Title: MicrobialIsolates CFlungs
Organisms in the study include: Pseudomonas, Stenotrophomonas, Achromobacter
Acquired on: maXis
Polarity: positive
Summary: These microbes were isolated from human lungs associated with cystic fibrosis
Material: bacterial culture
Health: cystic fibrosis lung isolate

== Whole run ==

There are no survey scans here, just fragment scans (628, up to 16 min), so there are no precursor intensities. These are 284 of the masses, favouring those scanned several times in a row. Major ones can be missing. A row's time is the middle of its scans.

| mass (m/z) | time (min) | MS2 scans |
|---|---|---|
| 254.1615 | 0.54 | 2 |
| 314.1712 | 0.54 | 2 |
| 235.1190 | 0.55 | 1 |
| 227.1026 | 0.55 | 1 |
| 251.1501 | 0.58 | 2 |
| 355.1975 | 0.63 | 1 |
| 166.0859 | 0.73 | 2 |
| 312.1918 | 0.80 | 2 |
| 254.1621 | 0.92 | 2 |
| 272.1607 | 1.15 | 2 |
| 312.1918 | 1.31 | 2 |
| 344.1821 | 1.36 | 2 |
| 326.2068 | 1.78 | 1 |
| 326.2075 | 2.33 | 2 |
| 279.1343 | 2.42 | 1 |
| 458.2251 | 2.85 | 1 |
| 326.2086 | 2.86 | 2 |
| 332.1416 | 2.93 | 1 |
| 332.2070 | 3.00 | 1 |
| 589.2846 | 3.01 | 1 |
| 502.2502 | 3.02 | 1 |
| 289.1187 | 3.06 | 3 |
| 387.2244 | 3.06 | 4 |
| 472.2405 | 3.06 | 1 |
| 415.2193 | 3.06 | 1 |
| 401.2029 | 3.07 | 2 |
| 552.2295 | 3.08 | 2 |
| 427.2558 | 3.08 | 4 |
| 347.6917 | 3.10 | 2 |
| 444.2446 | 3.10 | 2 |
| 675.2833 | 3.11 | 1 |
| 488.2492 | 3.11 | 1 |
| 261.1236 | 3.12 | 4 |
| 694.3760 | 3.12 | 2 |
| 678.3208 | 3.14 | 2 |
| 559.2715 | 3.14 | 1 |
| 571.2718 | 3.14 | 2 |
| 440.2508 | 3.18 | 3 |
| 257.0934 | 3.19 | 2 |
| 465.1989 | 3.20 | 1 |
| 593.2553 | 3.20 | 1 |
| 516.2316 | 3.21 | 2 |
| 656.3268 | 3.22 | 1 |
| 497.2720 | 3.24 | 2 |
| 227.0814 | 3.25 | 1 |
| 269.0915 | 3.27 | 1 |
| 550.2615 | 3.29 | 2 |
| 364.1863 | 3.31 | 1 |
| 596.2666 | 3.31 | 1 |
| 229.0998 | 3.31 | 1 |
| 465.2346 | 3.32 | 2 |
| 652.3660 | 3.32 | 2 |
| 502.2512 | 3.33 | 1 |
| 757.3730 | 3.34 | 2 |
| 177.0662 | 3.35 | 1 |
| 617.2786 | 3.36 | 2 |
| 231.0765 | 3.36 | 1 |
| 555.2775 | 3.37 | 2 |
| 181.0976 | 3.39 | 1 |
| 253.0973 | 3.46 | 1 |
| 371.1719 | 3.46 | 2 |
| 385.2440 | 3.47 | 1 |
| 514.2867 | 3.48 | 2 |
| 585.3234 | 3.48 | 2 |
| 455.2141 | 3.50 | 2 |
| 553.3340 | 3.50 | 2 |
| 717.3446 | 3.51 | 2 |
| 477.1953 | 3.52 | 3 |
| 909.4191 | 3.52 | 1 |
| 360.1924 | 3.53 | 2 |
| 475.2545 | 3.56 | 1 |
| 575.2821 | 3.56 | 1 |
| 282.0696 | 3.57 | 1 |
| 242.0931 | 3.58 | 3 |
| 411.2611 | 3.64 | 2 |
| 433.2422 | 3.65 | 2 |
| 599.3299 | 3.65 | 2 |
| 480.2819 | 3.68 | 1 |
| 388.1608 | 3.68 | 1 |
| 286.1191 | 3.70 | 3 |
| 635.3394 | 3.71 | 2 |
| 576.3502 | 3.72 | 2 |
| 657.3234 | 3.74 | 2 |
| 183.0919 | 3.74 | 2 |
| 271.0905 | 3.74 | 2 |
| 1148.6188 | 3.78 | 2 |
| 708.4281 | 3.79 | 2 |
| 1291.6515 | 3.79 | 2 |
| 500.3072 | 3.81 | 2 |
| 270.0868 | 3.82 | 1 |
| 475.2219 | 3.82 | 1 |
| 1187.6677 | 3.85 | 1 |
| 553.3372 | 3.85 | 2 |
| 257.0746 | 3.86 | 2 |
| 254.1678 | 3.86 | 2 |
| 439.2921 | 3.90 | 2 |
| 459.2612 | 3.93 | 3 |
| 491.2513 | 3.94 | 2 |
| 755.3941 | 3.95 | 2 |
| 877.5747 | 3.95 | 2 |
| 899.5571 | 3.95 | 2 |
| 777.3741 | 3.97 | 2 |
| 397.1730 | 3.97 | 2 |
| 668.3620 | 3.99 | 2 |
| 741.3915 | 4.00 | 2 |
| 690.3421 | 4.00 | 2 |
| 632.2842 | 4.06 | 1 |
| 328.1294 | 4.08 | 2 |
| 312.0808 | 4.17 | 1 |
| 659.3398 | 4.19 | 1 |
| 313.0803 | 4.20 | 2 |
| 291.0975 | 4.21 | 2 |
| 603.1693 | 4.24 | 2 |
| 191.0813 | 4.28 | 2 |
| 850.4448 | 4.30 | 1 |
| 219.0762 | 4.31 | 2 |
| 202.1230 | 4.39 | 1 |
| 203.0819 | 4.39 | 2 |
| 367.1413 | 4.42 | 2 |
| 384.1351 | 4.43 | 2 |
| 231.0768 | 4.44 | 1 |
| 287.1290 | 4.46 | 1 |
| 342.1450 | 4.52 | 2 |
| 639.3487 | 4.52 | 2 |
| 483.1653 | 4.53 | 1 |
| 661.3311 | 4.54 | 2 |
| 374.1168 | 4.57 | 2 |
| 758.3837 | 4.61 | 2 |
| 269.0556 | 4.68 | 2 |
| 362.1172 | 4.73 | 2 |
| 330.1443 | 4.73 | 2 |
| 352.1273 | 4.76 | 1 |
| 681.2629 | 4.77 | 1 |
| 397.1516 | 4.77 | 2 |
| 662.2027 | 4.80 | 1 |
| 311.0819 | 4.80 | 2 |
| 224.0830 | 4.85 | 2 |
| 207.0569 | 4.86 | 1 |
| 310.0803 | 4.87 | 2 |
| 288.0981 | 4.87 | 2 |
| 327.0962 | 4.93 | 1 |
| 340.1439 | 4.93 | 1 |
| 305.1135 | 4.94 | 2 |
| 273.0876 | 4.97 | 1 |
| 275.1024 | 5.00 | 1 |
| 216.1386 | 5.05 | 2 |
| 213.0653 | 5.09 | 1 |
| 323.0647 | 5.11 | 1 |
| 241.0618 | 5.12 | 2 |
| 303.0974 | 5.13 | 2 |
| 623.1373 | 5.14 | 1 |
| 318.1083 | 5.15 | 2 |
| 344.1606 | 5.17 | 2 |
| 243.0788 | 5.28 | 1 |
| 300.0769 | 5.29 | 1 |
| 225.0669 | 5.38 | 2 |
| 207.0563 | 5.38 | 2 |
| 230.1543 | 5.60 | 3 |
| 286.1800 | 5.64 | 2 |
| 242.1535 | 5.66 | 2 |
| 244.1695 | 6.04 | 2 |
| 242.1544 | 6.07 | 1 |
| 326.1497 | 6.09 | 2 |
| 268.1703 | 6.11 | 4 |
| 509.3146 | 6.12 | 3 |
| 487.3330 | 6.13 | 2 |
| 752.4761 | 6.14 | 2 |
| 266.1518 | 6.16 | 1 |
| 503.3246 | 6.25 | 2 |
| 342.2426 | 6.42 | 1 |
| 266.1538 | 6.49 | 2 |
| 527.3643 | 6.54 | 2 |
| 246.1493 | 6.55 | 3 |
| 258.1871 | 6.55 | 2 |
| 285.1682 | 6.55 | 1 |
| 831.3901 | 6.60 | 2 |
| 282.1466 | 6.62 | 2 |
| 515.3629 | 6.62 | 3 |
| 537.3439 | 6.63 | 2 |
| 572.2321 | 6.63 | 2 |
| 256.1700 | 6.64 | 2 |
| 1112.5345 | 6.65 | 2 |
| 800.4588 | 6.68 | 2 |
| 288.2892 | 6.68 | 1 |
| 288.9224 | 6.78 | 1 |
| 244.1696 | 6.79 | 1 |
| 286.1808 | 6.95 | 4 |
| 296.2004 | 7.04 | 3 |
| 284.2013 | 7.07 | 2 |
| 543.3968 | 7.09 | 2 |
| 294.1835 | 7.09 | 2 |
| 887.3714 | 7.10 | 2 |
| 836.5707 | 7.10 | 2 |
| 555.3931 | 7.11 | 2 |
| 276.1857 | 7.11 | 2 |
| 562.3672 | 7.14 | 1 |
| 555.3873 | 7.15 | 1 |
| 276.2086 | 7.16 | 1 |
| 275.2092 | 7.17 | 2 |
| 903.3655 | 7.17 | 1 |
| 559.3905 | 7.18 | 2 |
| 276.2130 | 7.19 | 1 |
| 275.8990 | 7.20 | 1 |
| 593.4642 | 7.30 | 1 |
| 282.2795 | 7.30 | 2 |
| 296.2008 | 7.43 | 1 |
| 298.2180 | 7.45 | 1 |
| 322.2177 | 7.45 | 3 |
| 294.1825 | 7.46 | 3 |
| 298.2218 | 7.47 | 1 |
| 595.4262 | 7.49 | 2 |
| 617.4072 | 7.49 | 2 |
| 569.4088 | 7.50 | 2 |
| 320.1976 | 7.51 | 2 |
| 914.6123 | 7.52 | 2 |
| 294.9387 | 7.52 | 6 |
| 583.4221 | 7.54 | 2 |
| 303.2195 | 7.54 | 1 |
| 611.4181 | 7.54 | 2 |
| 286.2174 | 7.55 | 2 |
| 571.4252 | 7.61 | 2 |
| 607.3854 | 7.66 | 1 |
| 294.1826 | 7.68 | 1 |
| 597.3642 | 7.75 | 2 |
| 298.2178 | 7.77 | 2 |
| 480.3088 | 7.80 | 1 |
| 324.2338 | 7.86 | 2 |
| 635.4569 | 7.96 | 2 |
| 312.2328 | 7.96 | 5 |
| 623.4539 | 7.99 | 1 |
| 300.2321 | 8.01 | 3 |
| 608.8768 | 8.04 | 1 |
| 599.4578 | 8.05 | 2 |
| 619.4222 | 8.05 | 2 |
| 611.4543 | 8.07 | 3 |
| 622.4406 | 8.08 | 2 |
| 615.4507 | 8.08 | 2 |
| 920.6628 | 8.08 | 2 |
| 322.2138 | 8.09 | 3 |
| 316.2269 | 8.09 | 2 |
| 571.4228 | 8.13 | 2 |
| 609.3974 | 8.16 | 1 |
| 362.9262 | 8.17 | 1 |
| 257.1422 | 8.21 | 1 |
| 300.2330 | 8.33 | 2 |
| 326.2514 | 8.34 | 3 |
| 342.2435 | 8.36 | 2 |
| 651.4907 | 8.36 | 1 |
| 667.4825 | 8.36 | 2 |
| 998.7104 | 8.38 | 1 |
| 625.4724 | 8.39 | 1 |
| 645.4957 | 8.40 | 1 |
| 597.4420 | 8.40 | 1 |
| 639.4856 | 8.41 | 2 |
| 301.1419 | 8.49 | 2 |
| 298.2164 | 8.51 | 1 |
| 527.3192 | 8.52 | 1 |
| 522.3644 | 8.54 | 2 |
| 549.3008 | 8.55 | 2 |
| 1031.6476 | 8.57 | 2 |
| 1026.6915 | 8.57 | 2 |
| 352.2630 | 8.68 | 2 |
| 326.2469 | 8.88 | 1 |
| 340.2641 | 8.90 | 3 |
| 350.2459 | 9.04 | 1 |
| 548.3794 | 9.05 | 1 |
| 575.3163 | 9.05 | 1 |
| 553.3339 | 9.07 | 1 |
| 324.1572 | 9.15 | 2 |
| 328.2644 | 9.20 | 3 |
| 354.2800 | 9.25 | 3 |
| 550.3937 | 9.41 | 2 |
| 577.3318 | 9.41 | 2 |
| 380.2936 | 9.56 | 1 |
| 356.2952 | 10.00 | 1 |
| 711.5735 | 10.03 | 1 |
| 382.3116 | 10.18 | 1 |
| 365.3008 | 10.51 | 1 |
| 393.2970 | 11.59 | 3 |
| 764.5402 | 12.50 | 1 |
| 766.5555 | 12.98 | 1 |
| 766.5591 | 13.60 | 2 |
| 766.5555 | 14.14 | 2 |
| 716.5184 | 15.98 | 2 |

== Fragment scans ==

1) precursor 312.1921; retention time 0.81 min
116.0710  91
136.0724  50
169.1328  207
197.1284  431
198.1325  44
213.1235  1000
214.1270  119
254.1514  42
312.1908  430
Assigned product ions: 213.1235 C10H17N2O3+, 197.1284 C10H17N2O2+. [M+H]+ of C15H25N3O4: Val-pro-pro, CC(C)C(N)C(=O)N1CCCC1C(=O)N1CCCC1C(=O)O, or an isomer much like it. Likely class: Polypeptides.

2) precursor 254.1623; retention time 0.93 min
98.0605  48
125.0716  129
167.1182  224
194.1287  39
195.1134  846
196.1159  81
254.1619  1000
Tentatively Verpacamide A, NC(N)=NCCCC1NC(=O)C2CCCN2C1=O or a related isomer (C11H19N5O2, [M+H]+). Likely class: Carboxylic acids and derivatives.

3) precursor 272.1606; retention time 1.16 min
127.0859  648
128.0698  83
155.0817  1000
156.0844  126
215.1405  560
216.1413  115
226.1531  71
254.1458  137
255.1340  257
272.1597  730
Tentatively Gly-Pro-Val, CC(C)C(NC(=O)C1CCCN1C(=O)CN)C(=O)O or a related isomer (C12H21N3O4, [M+H]+).

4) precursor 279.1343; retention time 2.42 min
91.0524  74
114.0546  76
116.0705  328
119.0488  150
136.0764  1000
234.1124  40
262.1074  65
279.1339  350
Neutral formula C14H18N2O4 ([M+H]+); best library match tyrosyl-proline, SMILES NC(Cc1ccc(O)cc1)C(=O)N1CCCC1C(=O)O.

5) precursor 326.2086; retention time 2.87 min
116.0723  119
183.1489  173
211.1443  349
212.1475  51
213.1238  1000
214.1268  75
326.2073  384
Tentatively Ile-Pro-Pro, CCC(C)C(N)C(=O)N1CCCC1C(=O)N1CCCC1C(=O)O or a related isomer (C16H27N3O4, [M+H]+).
Ranked candidates for C16H27N3O4 [M+H]+: 29% Ile-Pro-Pro, CCC(C)C(N)C(=O)N1CCCC1C(=O)N1CCCC1C(=O)O; 29% Leu-Pro-Pro, CC(C)CC(N)C(=O)N1CCCC1C(=O)N1CCCC1C(=O)O; 42% not listed

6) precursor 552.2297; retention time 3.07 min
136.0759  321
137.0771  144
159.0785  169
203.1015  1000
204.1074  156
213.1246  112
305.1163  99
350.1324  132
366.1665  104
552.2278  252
Tentatively CC(NC(=O)C(N)CC(=O)O)C(=O)NC(Cc1ccc(O)cc1)C(=O)N1CCCC1C(=O)NC(CO)C(=O)O or a related isomer (C24H33N5O10, [M+H]+).

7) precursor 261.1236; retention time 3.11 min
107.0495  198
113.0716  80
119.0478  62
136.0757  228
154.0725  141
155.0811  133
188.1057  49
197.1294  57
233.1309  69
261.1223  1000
C14H16N2O3, [M+H]+: cyclo(tyrosyl-prolyl) or an isomer (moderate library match). c1cc(CC2N=C(O)C3CCCN3C2=O)ccc1O

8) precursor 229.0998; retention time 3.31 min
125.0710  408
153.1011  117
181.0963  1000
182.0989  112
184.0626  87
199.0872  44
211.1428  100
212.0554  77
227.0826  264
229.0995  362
Tentatively cyclo(methionylpropyl), CSCCC1NC(=O)C2CCCN2C1=O or a related isomer (C10H16N2O2S, [M+H]+).

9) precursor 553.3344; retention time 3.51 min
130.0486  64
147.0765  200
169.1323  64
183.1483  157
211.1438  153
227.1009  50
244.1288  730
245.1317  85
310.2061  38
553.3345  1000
Tentatively CC(C)CC(N)C(=O)N1CCCC1C(=O)NC(C(=O)N1CCCC1C(=O)NC(CCC(N)=O)C(=O)O)C(C)C or a related isomer (C26H44N6O7, [M+H]+).

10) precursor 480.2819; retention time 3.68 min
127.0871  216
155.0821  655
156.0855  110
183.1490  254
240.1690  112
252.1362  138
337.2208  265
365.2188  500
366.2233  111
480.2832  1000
Tentatively CCC(C)C(NC(=O)C1CCCN1C(=O)CNC(=O)C1CCCN1)C(=O)N1CCCC1C(=O)O or a related isomer (C23H37N5O6, [M+H]+).
Ranked candidates for C23H37N5O6 [M+H]+: 35% CCC(C)C(NC(=O)C1CCCN1C(=O)CNC(=O)C1CCCN1)C(=O)N1CCCC1C(=O)O; 4% CC(C)CC(NC(=O)C1CCCN1C(=O)CNC(=O)C1CCCN1)C(=O)N1CCCC1C(=O)O (in silico); 61% not listed

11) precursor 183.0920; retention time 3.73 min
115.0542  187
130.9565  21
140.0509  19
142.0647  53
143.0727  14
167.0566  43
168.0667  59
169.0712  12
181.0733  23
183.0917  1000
[M+H]+ of C12H10N2: Harman, Cc1nccc2c1[nH]c1ccccc12.
Ranked candidates for C12H10N2 [M+H]+: 91% Harman, Cc1nccc2c1[nH]c1ccccc12; 9% not listed

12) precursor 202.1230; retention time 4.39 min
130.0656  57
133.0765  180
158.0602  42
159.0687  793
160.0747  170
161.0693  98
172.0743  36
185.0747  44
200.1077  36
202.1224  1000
Assigned product ions: 172.0743 C11H10NO+, 158.0602 C10H8NO+, 130.0656 C9H8N+. [M+H]+ of C13H15NO, probably 2-butyl-1H-quinolin-4-one, CCCCc1cc(=O)c2ccccc2[nH]1. Likely class: Quinolines and derivatives.
Ranked candidates for C13H15NO [M+H]+: 73% 2-butyl-1H-quinolin-4-one, CCCCc1cc(=O)c2ccccc2[nH]1; 3% 2-(2-methylpropyl)-1H-quinolin-4-one, CC(C)Cc1cc(=O)c2ccccc2[nH]1; 24% not listed

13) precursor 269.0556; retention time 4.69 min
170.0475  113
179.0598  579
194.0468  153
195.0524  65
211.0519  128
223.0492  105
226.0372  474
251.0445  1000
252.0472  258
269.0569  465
Tentatively Phenazine-1,6-dicarboxylic acid, O=C(O)c1cccc2nc3c(C(=O)O)cccc3nc12 (C14H8N2O4, [M+H]+).
Ranked candidates for C14H8N2O4 [M+H]+: 64% Phenazine-1,6-dicarboxylic acid, O=C(O)c1cccc2nc3c(C(=O)O)cccc3nc12; 3% 6-formyloxyphenazine-1-carboxylic acid, O=COc1cccc2nc3c(C(=O)O)cccc3nc12; 33% not listed

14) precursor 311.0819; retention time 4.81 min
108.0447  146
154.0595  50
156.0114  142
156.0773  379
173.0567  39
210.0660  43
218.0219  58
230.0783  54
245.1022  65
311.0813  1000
Fragments: 156.0773 C6H10N3O2+, 156.0114 C6H6NO2S+, 108.0447 C6H6NO+. [M+H]+ of C12H14N4O4S, probably Sulfadimethoxine, COc1cc(NS(=O)(=O)c2ccc(N)cc2)nc(OC)n1.
Ranked candidates for C12H14N4O4S [M+H]+: 77% Sulfadimethoxine, COc1cc(NS(=O)(=O)c2ccc(N)cc2)nc(OC)n1; 9% sulphamoprine, COc1cc(OC)nc(NS(=O)(=O)c2ccc(N)cc2)n1; 5% Sulfadoxine, COc1ncnc(NS(=O)(=O)c2ccc(N)cc2)c1OC; 9% not listed

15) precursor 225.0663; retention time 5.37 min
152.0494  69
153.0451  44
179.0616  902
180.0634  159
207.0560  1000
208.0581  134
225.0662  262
Putatively phenazine-1-carboxylic acid (C13H8N2O2, [M+H]+): O=C(O)c1cccc2nc3ccccc3nc12

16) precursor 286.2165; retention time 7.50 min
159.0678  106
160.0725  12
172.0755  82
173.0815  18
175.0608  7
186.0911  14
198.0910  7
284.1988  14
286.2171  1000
Peaks explained: 186.0911 C12H12NO+, 172.0755 C11H10NO+. Tentatively 2-Decyl-1H-quinolin-4-one, CCCCCCCCCCc1cc(=O)c2ccccc2[nH]1 or a related isomer (C19H27NO, [M+H]+). Likely class: Quinolines and derivatives.

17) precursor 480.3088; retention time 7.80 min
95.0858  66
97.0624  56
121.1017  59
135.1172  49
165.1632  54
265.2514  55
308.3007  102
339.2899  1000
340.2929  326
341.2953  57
Assigned product ions: 339.2899 C21H39O3+, 265.2514 C18H33O+, 165.1632 C12H21+, 135.1172 C10H15+, 121.1017 C9H13+, 95.0858 C7H11+. Level 3: LPE 18:1 | C23H46NO7P | [M+H]+.

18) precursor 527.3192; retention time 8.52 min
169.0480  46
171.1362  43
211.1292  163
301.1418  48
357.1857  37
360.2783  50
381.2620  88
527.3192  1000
Assigned ions: 357.1857 C16H30NaO7+, 211.1292 C10H20NaO3+, 169.0480 C6H10NaO4+. Tentatively Rha-C10-C10, CCCCCCCC(CC(=O)O)OC(=O)CC(CCCCCCC)OC1OC(C)C(O)C(O)C1O or a related isomer (C26H48O9, [M+Na]+).

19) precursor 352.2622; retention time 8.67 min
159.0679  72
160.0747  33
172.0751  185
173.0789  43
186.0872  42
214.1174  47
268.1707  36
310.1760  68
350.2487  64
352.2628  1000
Tentatively 2-pentadeca-6,9-dienyl-1H-quinolin-4-one, CCCCCC=CCC=CCCCCCc1cc(=O)c2ccccc2[nH]1 or a related isomer (C24H33NO, [M+H]+).

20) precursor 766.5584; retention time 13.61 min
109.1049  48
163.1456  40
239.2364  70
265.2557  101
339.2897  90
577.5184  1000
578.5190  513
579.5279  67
Fragments: 577.5184 C37H69O4+, 339.2897 C21H39O3+. Lipid: PG 34:1 (C40H77O10P, [M+NH4]+).

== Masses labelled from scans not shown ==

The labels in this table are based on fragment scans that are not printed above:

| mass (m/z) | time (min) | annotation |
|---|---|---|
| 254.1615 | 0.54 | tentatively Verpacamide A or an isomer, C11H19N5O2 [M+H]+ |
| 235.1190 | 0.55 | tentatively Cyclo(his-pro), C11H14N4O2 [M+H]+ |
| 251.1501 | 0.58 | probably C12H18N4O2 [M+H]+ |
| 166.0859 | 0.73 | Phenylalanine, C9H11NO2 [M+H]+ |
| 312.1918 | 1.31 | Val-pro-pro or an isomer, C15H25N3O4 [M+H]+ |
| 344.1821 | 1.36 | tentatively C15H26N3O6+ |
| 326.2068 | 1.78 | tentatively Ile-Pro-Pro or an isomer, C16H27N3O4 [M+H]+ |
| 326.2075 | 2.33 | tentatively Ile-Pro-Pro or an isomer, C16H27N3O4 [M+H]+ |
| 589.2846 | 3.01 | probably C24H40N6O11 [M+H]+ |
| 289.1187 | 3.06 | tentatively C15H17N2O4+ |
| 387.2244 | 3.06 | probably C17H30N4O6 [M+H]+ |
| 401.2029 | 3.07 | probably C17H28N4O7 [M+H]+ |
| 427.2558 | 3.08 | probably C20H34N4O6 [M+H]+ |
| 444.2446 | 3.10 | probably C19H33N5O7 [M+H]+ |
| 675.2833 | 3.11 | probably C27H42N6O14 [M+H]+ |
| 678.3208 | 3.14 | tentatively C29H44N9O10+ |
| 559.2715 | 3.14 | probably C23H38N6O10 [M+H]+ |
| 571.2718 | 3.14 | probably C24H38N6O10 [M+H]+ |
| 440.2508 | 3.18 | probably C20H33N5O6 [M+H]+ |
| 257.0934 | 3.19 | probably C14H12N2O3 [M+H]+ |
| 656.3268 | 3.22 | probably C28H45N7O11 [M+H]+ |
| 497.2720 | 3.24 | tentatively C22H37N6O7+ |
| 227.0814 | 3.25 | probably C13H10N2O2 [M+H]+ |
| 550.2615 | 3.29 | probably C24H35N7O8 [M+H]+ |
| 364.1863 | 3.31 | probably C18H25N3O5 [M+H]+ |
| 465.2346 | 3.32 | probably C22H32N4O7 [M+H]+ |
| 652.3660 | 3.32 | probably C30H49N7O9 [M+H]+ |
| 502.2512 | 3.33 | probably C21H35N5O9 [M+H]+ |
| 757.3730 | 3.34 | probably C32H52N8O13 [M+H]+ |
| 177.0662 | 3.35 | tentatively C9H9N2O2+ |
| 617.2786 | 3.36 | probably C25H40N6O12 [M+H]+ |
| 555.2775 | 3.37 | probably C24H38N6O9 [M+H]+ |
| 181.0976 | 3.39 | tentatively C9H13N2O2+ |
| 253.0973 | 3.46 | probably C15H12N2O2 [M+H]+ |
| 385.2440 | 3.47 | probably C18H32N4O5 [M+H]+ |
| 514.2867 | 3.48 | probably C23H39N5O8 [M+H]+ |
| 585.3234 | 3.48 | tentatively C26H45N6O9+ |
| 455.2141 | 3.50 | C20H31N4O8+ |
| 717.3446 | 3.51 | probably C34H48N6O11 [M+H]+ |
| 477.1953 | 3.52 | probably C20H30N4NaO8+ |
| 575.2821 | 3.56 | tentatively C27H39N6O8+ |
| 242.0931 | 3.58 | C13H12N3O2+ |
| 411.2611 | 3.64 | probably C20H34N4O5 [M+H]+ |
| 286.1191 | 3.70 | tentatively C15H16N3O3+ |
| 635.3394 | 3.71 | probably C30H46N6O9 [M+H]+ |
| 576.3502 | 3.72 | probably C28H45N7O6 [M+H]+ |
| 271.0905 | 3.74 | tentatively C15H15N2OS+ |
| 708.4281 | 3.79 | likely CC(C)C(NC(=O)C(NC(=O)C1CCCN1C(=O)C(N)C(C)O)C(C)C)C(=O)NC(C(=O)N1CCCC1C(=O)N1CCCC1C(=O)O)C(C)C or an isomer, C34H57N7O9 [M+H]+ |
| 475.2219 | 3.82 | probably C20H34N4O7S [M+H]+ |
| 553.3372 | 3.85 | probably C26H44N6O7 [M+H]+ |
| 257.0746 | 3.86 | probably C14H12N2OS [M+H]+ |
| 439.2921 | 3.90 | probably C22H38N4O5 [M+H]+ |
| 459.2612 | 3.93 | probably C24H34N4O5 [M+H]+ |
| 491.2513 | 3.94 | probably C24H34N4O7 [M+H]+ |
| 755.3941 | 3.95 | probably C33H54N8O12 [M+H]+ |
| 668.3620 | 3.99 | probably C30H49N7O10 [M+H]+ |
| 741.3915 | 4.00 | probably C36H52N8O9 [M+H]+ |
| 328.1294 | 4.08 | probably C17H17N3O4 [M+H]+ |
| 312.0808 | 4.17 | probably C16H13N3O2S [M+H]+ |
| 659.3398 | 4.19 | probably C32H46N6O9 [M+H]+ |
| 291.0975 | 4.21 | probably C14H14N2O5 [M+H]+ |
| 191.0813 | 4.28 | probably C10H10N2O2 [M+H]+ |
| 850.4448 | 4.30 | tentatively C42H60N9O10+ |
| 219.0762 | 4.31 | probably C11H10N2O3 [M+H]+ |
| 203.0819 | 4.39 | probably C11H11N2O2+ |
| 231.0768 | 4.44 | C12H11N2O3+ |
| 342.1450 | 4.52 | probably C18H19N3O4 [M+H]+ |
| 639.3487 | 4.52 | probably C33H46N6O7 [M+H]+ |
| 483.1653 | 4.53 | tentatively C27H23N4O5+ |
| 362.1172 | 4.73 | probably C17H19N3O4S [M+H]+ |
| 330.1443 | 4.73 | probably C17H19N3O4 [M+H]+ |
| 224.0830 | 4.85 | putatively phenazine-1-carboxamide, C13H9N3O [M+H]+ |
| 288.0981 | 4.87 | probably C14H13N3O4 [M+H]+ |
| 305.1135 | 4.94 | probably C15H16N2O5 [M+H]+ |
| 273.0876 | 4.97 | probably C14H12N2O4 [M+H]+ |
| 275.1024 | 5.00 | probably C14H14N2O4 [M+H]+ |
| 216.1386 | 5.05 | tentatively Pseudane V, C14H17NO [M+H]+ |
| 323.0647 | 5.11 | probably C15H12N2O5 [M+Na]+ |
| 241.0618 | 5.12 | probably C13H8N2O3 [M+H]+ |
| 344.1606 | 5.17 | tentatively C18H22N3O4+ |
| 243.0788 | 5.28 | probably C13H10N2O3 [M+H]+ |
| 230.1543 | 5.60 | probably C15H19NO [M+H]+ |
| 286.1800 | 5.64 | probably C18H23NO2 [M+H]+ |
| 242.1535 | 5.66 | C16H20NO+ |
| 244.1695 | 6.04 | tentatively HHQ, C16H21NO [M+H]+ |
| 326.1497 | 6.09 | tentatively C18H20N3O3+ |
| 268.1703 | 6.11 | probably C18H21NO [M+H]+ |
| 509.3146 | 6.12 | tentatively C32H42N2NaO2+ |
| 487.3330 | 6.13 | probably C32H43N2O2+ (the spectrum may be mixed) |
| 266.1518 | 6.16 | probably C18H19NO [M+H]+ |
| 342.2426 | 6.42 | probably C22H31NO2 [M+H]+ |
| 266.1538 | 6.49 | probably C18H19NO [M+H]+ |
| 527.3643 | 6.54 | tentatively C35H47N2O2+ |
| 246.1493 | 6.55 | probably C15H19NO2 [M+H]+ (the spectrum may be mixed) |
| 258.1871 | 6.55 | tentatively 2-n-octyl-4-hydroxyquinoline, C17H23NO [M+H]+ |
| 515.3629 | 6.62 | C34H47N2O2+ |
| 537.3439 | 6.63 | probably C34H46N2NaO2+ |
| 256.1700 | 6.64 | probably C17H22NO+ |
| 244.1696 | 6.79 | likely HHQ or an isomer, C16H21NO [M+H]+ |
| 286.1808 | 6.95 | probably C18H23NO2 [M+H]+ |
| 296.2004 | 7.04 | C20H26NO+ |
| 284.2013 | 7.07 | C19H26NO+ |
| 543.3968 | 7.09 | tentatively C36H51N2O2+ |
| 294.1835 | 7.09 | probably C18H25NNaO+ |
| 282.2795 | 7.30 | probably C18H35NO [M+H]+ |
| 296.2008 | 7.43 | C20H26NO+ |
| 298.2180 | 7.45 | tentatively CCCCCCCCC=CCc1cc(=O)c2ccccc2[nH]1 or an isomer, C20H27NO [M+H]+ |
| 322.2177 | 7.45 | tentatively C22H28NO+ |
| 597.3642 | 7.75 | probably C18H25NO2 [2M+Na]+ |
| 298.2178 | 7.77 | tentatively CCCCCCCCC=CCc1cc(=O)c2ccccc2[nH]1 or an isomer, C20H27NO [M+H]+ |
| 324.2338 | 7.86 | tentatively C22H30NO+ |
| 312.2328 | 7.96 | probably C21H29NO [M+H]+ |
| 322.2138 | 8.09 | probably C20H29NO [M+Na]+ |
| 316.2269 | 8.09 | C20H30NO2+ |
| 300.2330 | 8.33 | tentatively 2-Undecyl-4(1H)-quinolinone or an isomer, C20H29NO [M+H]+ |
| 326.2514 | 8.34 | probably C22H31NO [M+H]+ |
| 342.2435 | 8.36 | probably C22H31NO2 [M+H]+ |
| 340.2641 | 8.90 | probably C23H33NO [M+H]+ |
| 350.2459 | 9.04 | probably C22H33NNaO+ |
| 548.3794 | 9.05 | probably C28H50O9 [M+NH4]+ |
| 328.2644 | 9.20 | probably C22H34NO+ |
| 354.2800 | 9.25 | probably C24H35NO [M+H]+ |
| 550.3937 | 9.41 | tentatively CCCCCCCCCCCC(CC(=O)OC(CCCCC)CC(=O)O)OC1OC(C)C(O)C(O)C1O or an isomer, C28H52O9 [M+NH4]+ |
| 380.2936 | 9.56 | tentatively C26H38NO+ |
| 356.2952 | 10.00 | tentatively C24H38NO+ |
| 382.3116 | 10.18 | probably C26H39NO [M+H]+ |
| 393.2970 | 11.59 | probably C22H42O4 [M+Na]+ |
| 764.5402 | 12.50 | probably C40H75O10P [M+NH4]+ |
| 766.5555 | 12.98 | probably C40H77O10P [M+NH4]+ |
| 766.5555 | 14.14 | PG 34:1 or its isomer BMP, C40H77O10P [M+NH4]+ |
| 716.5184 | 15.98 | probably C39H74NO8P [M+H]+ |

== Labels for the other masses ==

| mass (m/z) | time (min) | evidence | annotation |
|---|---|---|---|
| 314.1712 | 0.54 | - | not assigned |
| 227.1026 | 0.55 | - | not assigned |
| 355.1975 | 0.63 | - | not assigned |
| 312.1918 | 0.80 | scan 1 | Val-pro-pro or an isomer, C15H25N3O4 [M+H]+ |
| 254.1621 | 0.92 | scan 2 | tentatively Verpacamide A or an isomer, C11H19N5O2 [M+H]+ |
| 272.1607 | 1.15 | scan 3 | tentatively Gly-Pro-Val or an isomer, C12H21N3O4 [M+H]+ |
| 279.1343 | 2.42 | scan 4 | putatively tyrosyl-proline, C14H18N2O4 [M+H]+ |
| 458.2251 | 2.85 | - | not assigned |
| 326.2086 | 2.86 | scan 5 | tentatively Ile-Pro-Pro or an isomer, C16H27N3O4 [M+H]+ |
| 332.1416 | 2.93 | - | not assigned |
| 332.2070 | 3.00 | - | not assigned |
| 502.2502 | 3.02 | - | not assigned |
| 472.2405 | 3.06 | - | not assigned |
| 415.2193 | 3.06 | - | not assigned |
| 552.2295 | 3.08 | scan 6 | tentatively CC(NC(=O)C(N)CC(=O)O)C(=O)NC(Cc1ccc(O)cc1)C(=O)N1CCCC1C(=O)NC(CO)C(=O)O or an isomer, C24H33N5O10 [M+H]+ |
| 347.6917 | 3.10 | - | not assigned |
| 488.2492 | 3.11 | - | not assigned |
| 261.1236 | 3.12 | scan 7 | tentatively cyclo(tyrosyl-prolyl) or an isomer, C14H16N2O3 [M+H]+ |
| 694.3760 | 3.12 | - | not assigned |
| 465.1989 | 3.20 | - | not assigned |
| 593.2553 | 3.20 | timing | probably [M+Na]+ of the molecule that gives 571.2718 (C24H38N6O10) |
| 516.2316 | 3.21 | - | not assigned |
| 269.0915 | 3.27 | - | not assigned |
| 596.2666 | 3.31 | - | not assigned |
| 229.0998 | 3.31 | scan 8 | tentatively cyclo(methionylpropyl) or an isomer, C10H16N2O2S [M+H]+ |
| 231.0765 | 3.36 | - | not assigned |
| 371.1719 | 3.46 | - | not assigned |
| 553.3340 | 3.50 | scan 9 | tentatively CC(C)CC(N)C(=O)N1CCCC1C(=O)NC(C(=O)N1CCCC1C(=O)NC(CCC(N)=O)C(=O)O)C(C)C or an isomer, C26H44N6O7 [M+H]+ |
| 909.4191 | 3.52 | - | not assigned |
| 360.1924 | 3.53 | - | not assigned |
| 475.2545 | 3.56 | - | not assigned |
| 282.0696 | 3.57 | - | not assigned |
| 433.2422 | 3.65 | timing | probably [M+Na]+ of the molecule that gives 411.2611 (C20H34N4O5) |
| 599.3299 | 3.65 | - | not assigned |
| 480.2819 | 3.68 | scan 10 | tentatively CCC(C)C(NC(=O)C1CCCN1C(=O)CNC(=O)C1CCCN1)C(=O)N1CCCC1C(=O)O or an isomer, C23H37N5O6 [M+H]+ |
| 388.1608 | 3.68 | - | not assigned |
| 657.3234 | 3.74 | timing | probably [M+Na]+ of the molecule that gives 635.3394 (C30H46N6O9) |
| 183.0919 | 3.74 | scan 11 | Harman, C12H10N2 [M+H]+ |
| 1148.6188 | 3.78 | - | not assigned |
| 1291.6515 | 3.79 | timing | probably [2M+Na]+ of the molecule that gives 635.3394 (C30H46N6O9) |
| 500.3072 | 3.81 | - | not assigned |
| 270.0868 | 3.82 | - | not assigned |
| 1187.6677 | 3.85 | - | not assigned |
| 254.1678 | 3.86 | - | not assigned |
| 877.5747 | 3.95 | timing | probably [2M+H]+ of the molecule that gives 439.2921 (C22H38N4O5) |
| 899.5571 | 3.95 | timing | probably [2M+Na]+ of the molecule that gives 439.2921 (C22H38N4O5) |
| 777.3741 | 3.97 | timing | probably [M+Na]+ of the molecule that gives 755.3941 (C33H54N8O12) |
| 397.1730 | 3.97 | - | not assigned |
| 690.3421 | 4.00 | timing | probably [M+Na]+ of the molecule that gives 668.3620 (C30H49N7O10) |
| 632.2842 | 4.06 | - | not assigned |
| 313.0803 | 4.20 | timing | probably [M+Na]+ of the molecule that gives 291.0975 (C14H14N2O5) |
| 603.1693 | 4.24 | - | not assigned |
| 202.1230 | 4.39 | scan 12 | likely 2-butyl-1H-quinolin-4-one, C13H15NO [M+H]+ |
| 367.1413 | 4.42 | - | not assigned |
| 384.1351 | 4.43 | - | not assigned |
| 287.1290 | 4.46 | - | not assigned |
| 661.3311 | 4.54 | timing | probably [M+Na]+ of the molecule that gives 639.3487 (C33H46N6O7) |
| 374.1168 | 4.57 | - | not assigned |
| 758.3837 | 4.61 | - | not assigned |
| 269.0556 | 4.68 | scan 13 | tentatively Phenazine-1,6-dicarboxylic acid, C14H8N2O4 [M+H]+ |
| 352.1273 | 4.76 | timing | probably [M+Na]+ of the molecule that gives 330.1443 (C17H19N3O4) |
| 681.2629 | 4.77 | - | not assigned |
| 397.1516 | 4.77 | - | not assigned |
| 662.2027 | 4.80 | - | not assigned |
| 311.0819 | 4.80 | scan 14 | likely Sulfadimethoxine, C12H14N4O4S [M+H]+, often an added standard |
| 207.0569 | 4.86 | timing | probably [M+H-NH3]+ of the molecule that gives 224.0830 (putatively phenazine-1-carboxamide) |
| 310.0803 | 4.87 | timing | probably [M+Na]+ of the molecule that gives 288.0981 (C14H13N3O4) |
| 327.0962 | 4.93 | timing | probably [M+Na]+ of the molecule that gives 305.1135 (C15H16N2O5) |
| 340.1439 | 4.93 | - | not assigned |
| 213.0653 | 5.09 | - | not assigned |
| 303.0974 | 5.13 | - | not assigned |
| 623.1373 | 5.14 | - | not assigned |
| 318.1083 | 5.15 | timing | probably [M+NH4]+ of the molecule that gives 323.0647 (C15H12N2O5) |
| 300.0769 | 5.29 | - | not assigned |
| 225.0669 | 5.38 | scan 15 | putatively phenazine-1-carboxylic acid, C13H8N2O2 [M+H]+ |
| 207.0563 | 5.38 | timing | probably [M+H-H2O]+ of the molecule that gives 225.0669 (putatively phenazine-1-carboxylic acid) |
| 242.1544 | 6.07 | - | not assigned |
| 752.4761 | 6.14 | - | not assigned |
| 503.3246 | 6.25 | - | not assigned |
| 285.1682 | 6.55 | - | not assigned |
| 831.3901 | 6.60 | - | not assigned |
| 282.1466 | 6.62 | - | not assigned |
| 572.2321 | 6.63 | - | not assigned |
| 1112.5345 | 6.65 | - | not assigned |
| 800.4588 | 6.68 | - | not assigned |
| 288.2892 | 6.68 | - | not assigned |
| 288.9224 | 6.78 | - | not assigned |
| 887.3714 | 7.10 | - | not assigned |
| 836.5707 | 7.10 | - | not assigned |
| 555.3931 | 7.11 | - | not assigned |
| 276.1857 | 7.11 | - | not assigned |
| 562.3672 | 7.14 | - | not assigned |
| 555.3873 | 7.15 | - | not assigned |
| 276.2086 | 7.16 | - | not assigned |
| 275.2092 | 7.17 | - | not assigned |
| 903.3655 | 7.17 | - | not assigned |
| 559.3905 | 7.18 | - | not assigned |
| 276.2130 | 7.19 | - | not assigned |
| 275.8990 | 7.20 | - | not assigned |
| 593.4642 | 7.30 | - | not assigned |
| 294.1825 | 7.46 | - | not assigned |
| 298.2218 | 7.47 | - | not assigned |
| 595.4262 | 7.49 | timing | probably [2M+H]+ of the molecule that gives 298.2180 (tentatively CCCCCCCCC=CCc1cc(=O)c2ccccc2[nH]1 or an isomer) |
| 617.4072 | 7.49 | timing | probably [2M+Na]+ of the molecule that gives 298.2180 (tentatively CCCCCCCCC=CCc1cc(=O)c2ccccc2[nH]1 or an isomer) |
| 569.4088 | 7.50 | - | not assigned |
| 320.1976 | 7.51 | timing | probably [M+Na]+ of the molecule that gives 298.2180 (tentatively CCCCCCCCC=CCc1cc(=O)c2ccccc2[nH]1 or an isomer) |
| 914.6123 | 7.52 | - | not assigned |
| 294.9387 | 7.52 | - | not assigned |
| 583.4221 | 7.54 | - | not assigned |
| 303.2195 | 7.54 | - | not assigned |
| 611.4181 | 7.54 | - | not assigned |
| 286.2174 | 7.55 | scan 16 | tentatively 2-Decyl-1H-quinolin-4-one or an isomer, C19H27NO [M+H]+ |
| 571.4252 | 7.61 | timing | probably [2M+H]+ of the molecule that gives 286.2174 (tentatively 2-Decyl-1H-quinolin-4-one or an isomer) |
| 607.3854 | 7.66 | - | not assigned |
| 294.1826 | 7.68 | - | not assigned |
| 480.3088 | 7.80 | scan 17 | LPE 18:1, C23H46NO7P [M+H]+ |
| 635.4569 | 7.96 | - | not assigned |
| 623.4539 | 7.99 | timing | probably [2M+H]+ of the molecule that gives 312.2328 (C21H29NO) |
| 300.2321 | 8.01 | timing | probably [M+H]+ of the molecule that gives 322.2138 (C20H29NO) |
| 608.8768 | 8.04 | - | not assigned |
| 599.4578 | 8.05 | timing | probably [2M+H]+ of the molecule that gives 322.2138 (C20H29NO) |
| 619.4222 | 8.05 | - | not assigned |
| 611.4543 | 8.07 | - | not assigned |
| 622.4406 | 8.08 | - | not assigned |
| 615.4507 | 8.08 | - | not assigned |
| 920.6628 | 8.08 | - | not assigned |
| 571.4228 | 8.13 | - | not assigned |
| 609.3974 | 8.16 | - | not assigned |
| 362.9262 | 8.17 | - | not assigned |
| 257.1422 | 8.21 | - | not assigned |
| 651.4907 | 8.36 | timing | probably [2M+H]+ of the molecule that gives 326.2514 (C22H31NO) |
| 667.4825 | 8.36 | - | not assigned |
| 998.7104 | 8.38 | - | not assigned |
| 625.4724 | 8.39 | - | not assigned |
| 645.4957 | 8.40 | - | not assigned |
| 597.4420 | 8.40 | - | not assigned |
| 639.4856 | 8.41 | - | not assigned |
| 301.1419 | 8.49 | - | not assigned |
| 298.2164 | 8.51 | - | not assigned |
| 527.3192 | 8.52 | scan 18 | tentatively Rha-C10-C10 or an isomer, C26H48O9 [M+Na]+ |
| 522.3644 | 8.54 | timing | probably [M+NH4]+ of the molecule that gives 527.3192 (tentatively Rha-C10-C10 or an isomer) |
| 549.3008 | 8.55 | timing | probably [M+2Na-H]+ of the molecule that gives 527.3192 (tentatively Rha-C10-C10 or an isomer) |
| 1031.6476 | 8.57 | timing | probably [2M+Na]+ of the molecule that gives 527.3192 (tentatively Rha-C10-C10 or an isomer) |
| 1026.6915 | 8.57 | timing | probably [2M+NH4]+ of the molecule that gives 527.3192 (tentatively Rha-C10-C10 or an isomer) |
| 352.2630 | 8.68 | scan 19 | tentatively 2-pentadeca-6,9-dienyl-1H-quinolin-4-one or an isomer, C24H33NO [M+H]+ |
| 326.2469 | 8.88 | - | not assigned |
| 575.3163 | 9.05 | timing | probably [M+2Na-H]+ of the molecule that gives 548.3794 (C28H50O9) |
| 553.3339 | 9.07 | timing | probably [M+Na]+ of the molecule that gives 548.3794 (C28H50O9) |
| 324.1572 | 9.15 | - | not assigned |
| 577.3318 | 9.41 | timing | probably [M+2Na-H]+ of the molecule that gives 550.3937 (C28H52O9) |
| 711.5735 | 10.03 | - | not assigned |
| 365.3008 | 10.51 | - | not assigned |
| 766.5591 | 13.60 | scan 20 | PG 34:1 or its isomer BMP, C40H77O10P [M+NH4]+ |

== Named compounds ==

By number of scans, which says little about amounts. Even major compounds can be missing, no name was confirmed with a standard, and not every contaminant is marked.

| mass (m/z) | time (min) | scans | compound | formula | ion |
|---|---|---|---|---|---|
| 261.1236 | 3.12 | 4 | tentatively cyclo(tyrosyl-prolyl) or an isomer | C14H16N2O3 | [M+H]+ |
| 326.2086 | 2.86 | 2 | tentatively Ile-Pro-Pro or an isomer | C16H27N3O4 | [M+H]+ |
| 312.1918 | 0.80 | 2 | Val-pro-pro or an isomer | C15H25N3O4 | [M+H]+ |
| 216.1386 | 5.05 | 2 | tentatively Pseudane V | C14H17NO | [M+H]+ |
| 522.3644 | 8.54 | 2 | tentatively Rha-C10-C10 or an isomer | C26H48O9 | probably [M+NH4]+ |
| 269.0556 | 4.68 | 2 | tentatively Phenazine-1,6-dicarboxylic acid | C14H8N2O4 | [M+H]+ |
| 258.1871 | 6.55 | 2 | tentatively 2-n-octyl-4-hydroxyquinoline | C17H23NO | [M+H]+ |
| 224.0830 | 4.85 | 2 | putatively phenazine-1-carboxamide | C13H9N3O | [M+H]+ |
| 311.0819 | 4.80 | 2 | likely Sulfadimethoxine, often an added standard | C12H14N4O4S | [M+H]+ |
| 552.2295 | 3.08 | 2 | tentatively CC(NC(=O)C(N)CC(=O)O)C(=O)NC(Cc1ccc(O)cc1)C(=O)N1CCCC1C(=O)NC(CO)C(=O)O or an isomer | C24H33N5O10 | [M+H]+ |
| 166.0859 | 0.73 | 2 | Phenylalanine | C9H11NO2 | [M+H]+ |
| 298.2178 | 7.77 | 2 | tentatively CCCCCCCCC=CCc1cc(=O)c2ccccc2[nH]1 or an isomer | C20H27NO | [M+H]+ |
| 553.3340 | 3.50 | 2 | tentatively CC(C)CC(N)C(=O)N1CCCC1C(=O)NC(C(=O)N1CCCC1C(=O)NC(CCC(N)=O)C(=O)O)C(C)C or an isomer | C26H44N6O7 | [M+H]+ |
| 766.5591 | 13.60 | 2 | PG 34:1 or its isomer BMP | C40H77O10P | [M+NH4]+ |
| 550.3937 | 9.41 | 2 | tentatively CCCCCCCCCCCC(CC(=O)OC(CCCCC)CC(=O)O)OC1OC(C)C(O)C(O)C1O or an isomer | C28H52O9 | [M+NH4]+ |
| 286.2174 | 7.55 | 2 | tentatively 2-Decyl-1H-quinolin-4-one or an isomer | C19H27NO | [M+H]+ |
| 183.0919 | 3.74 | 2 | Harman | C12H10N2 | [M+H]+ |
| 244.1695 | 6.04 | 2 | tentatively HHQ | C16H21NO | [M+H]+ |
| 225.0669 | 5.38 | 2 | putatively phenazine-1-carboxylic acid | C13H8N2O2 | [M+H]+ |
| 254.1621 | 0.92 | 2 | tentatively Verpacamide A or an isomer | C11H19N5O2 | [M+H]+ |
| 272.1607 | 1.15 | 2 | tentatively Gly-Pro-Val or an isomer | C12H21N3O4 | [M+H]+ |
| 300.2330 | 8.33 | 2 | tentatively 2-Undecyl-4(1H)-quinolinone or an isomer | C20H29NO | [M+H]+ |
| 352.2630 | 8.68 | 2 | tentatively 2-pentadeca-6,9-dienyl-1H-quinolin-4-one or an isomer | C24H33NO | [M+H]+ |
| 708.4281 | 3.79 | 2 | likely CC(C)C(NC(=O)C(NC(=O)C1CCCN1C(=O)C(N)C(C)O)C(C)C)C(=O)NC(C(=O)N1CCCC1C(=O)N1CCCC1C(=O)O)C(C)C or an isomer | C34H57N7O9 | [M+H]+ |
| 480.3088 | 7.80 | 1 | LPE 18:1 | C23H46NO7P | [M+H]+ |
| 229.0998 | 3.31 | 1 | tentatively cyclo(methionylpropyl) or an isomer | C10H16N2O2S | [M+H]+ |
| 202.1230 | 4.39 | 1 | likely 2-butyl-1H-quinolin-4-one | C13H15NO | [M+H]+ |
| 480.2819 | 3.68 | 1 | tentatively CCC(C)C(NC(=O)C1CCCN1C(=O)CNC(=O)C1CCCN1)C(=O)N1CCCC1C(=O)O or an isomer | C23H37N5O6 | [M+H]+ |
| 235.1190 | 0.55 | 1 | tentatively Cyclo(his-pro) | C11H14N4O2 | [M+H]+ |
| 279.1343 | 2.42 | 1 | putatively tyrosyl-proline | C14H18N2O4 | [M+H]+ |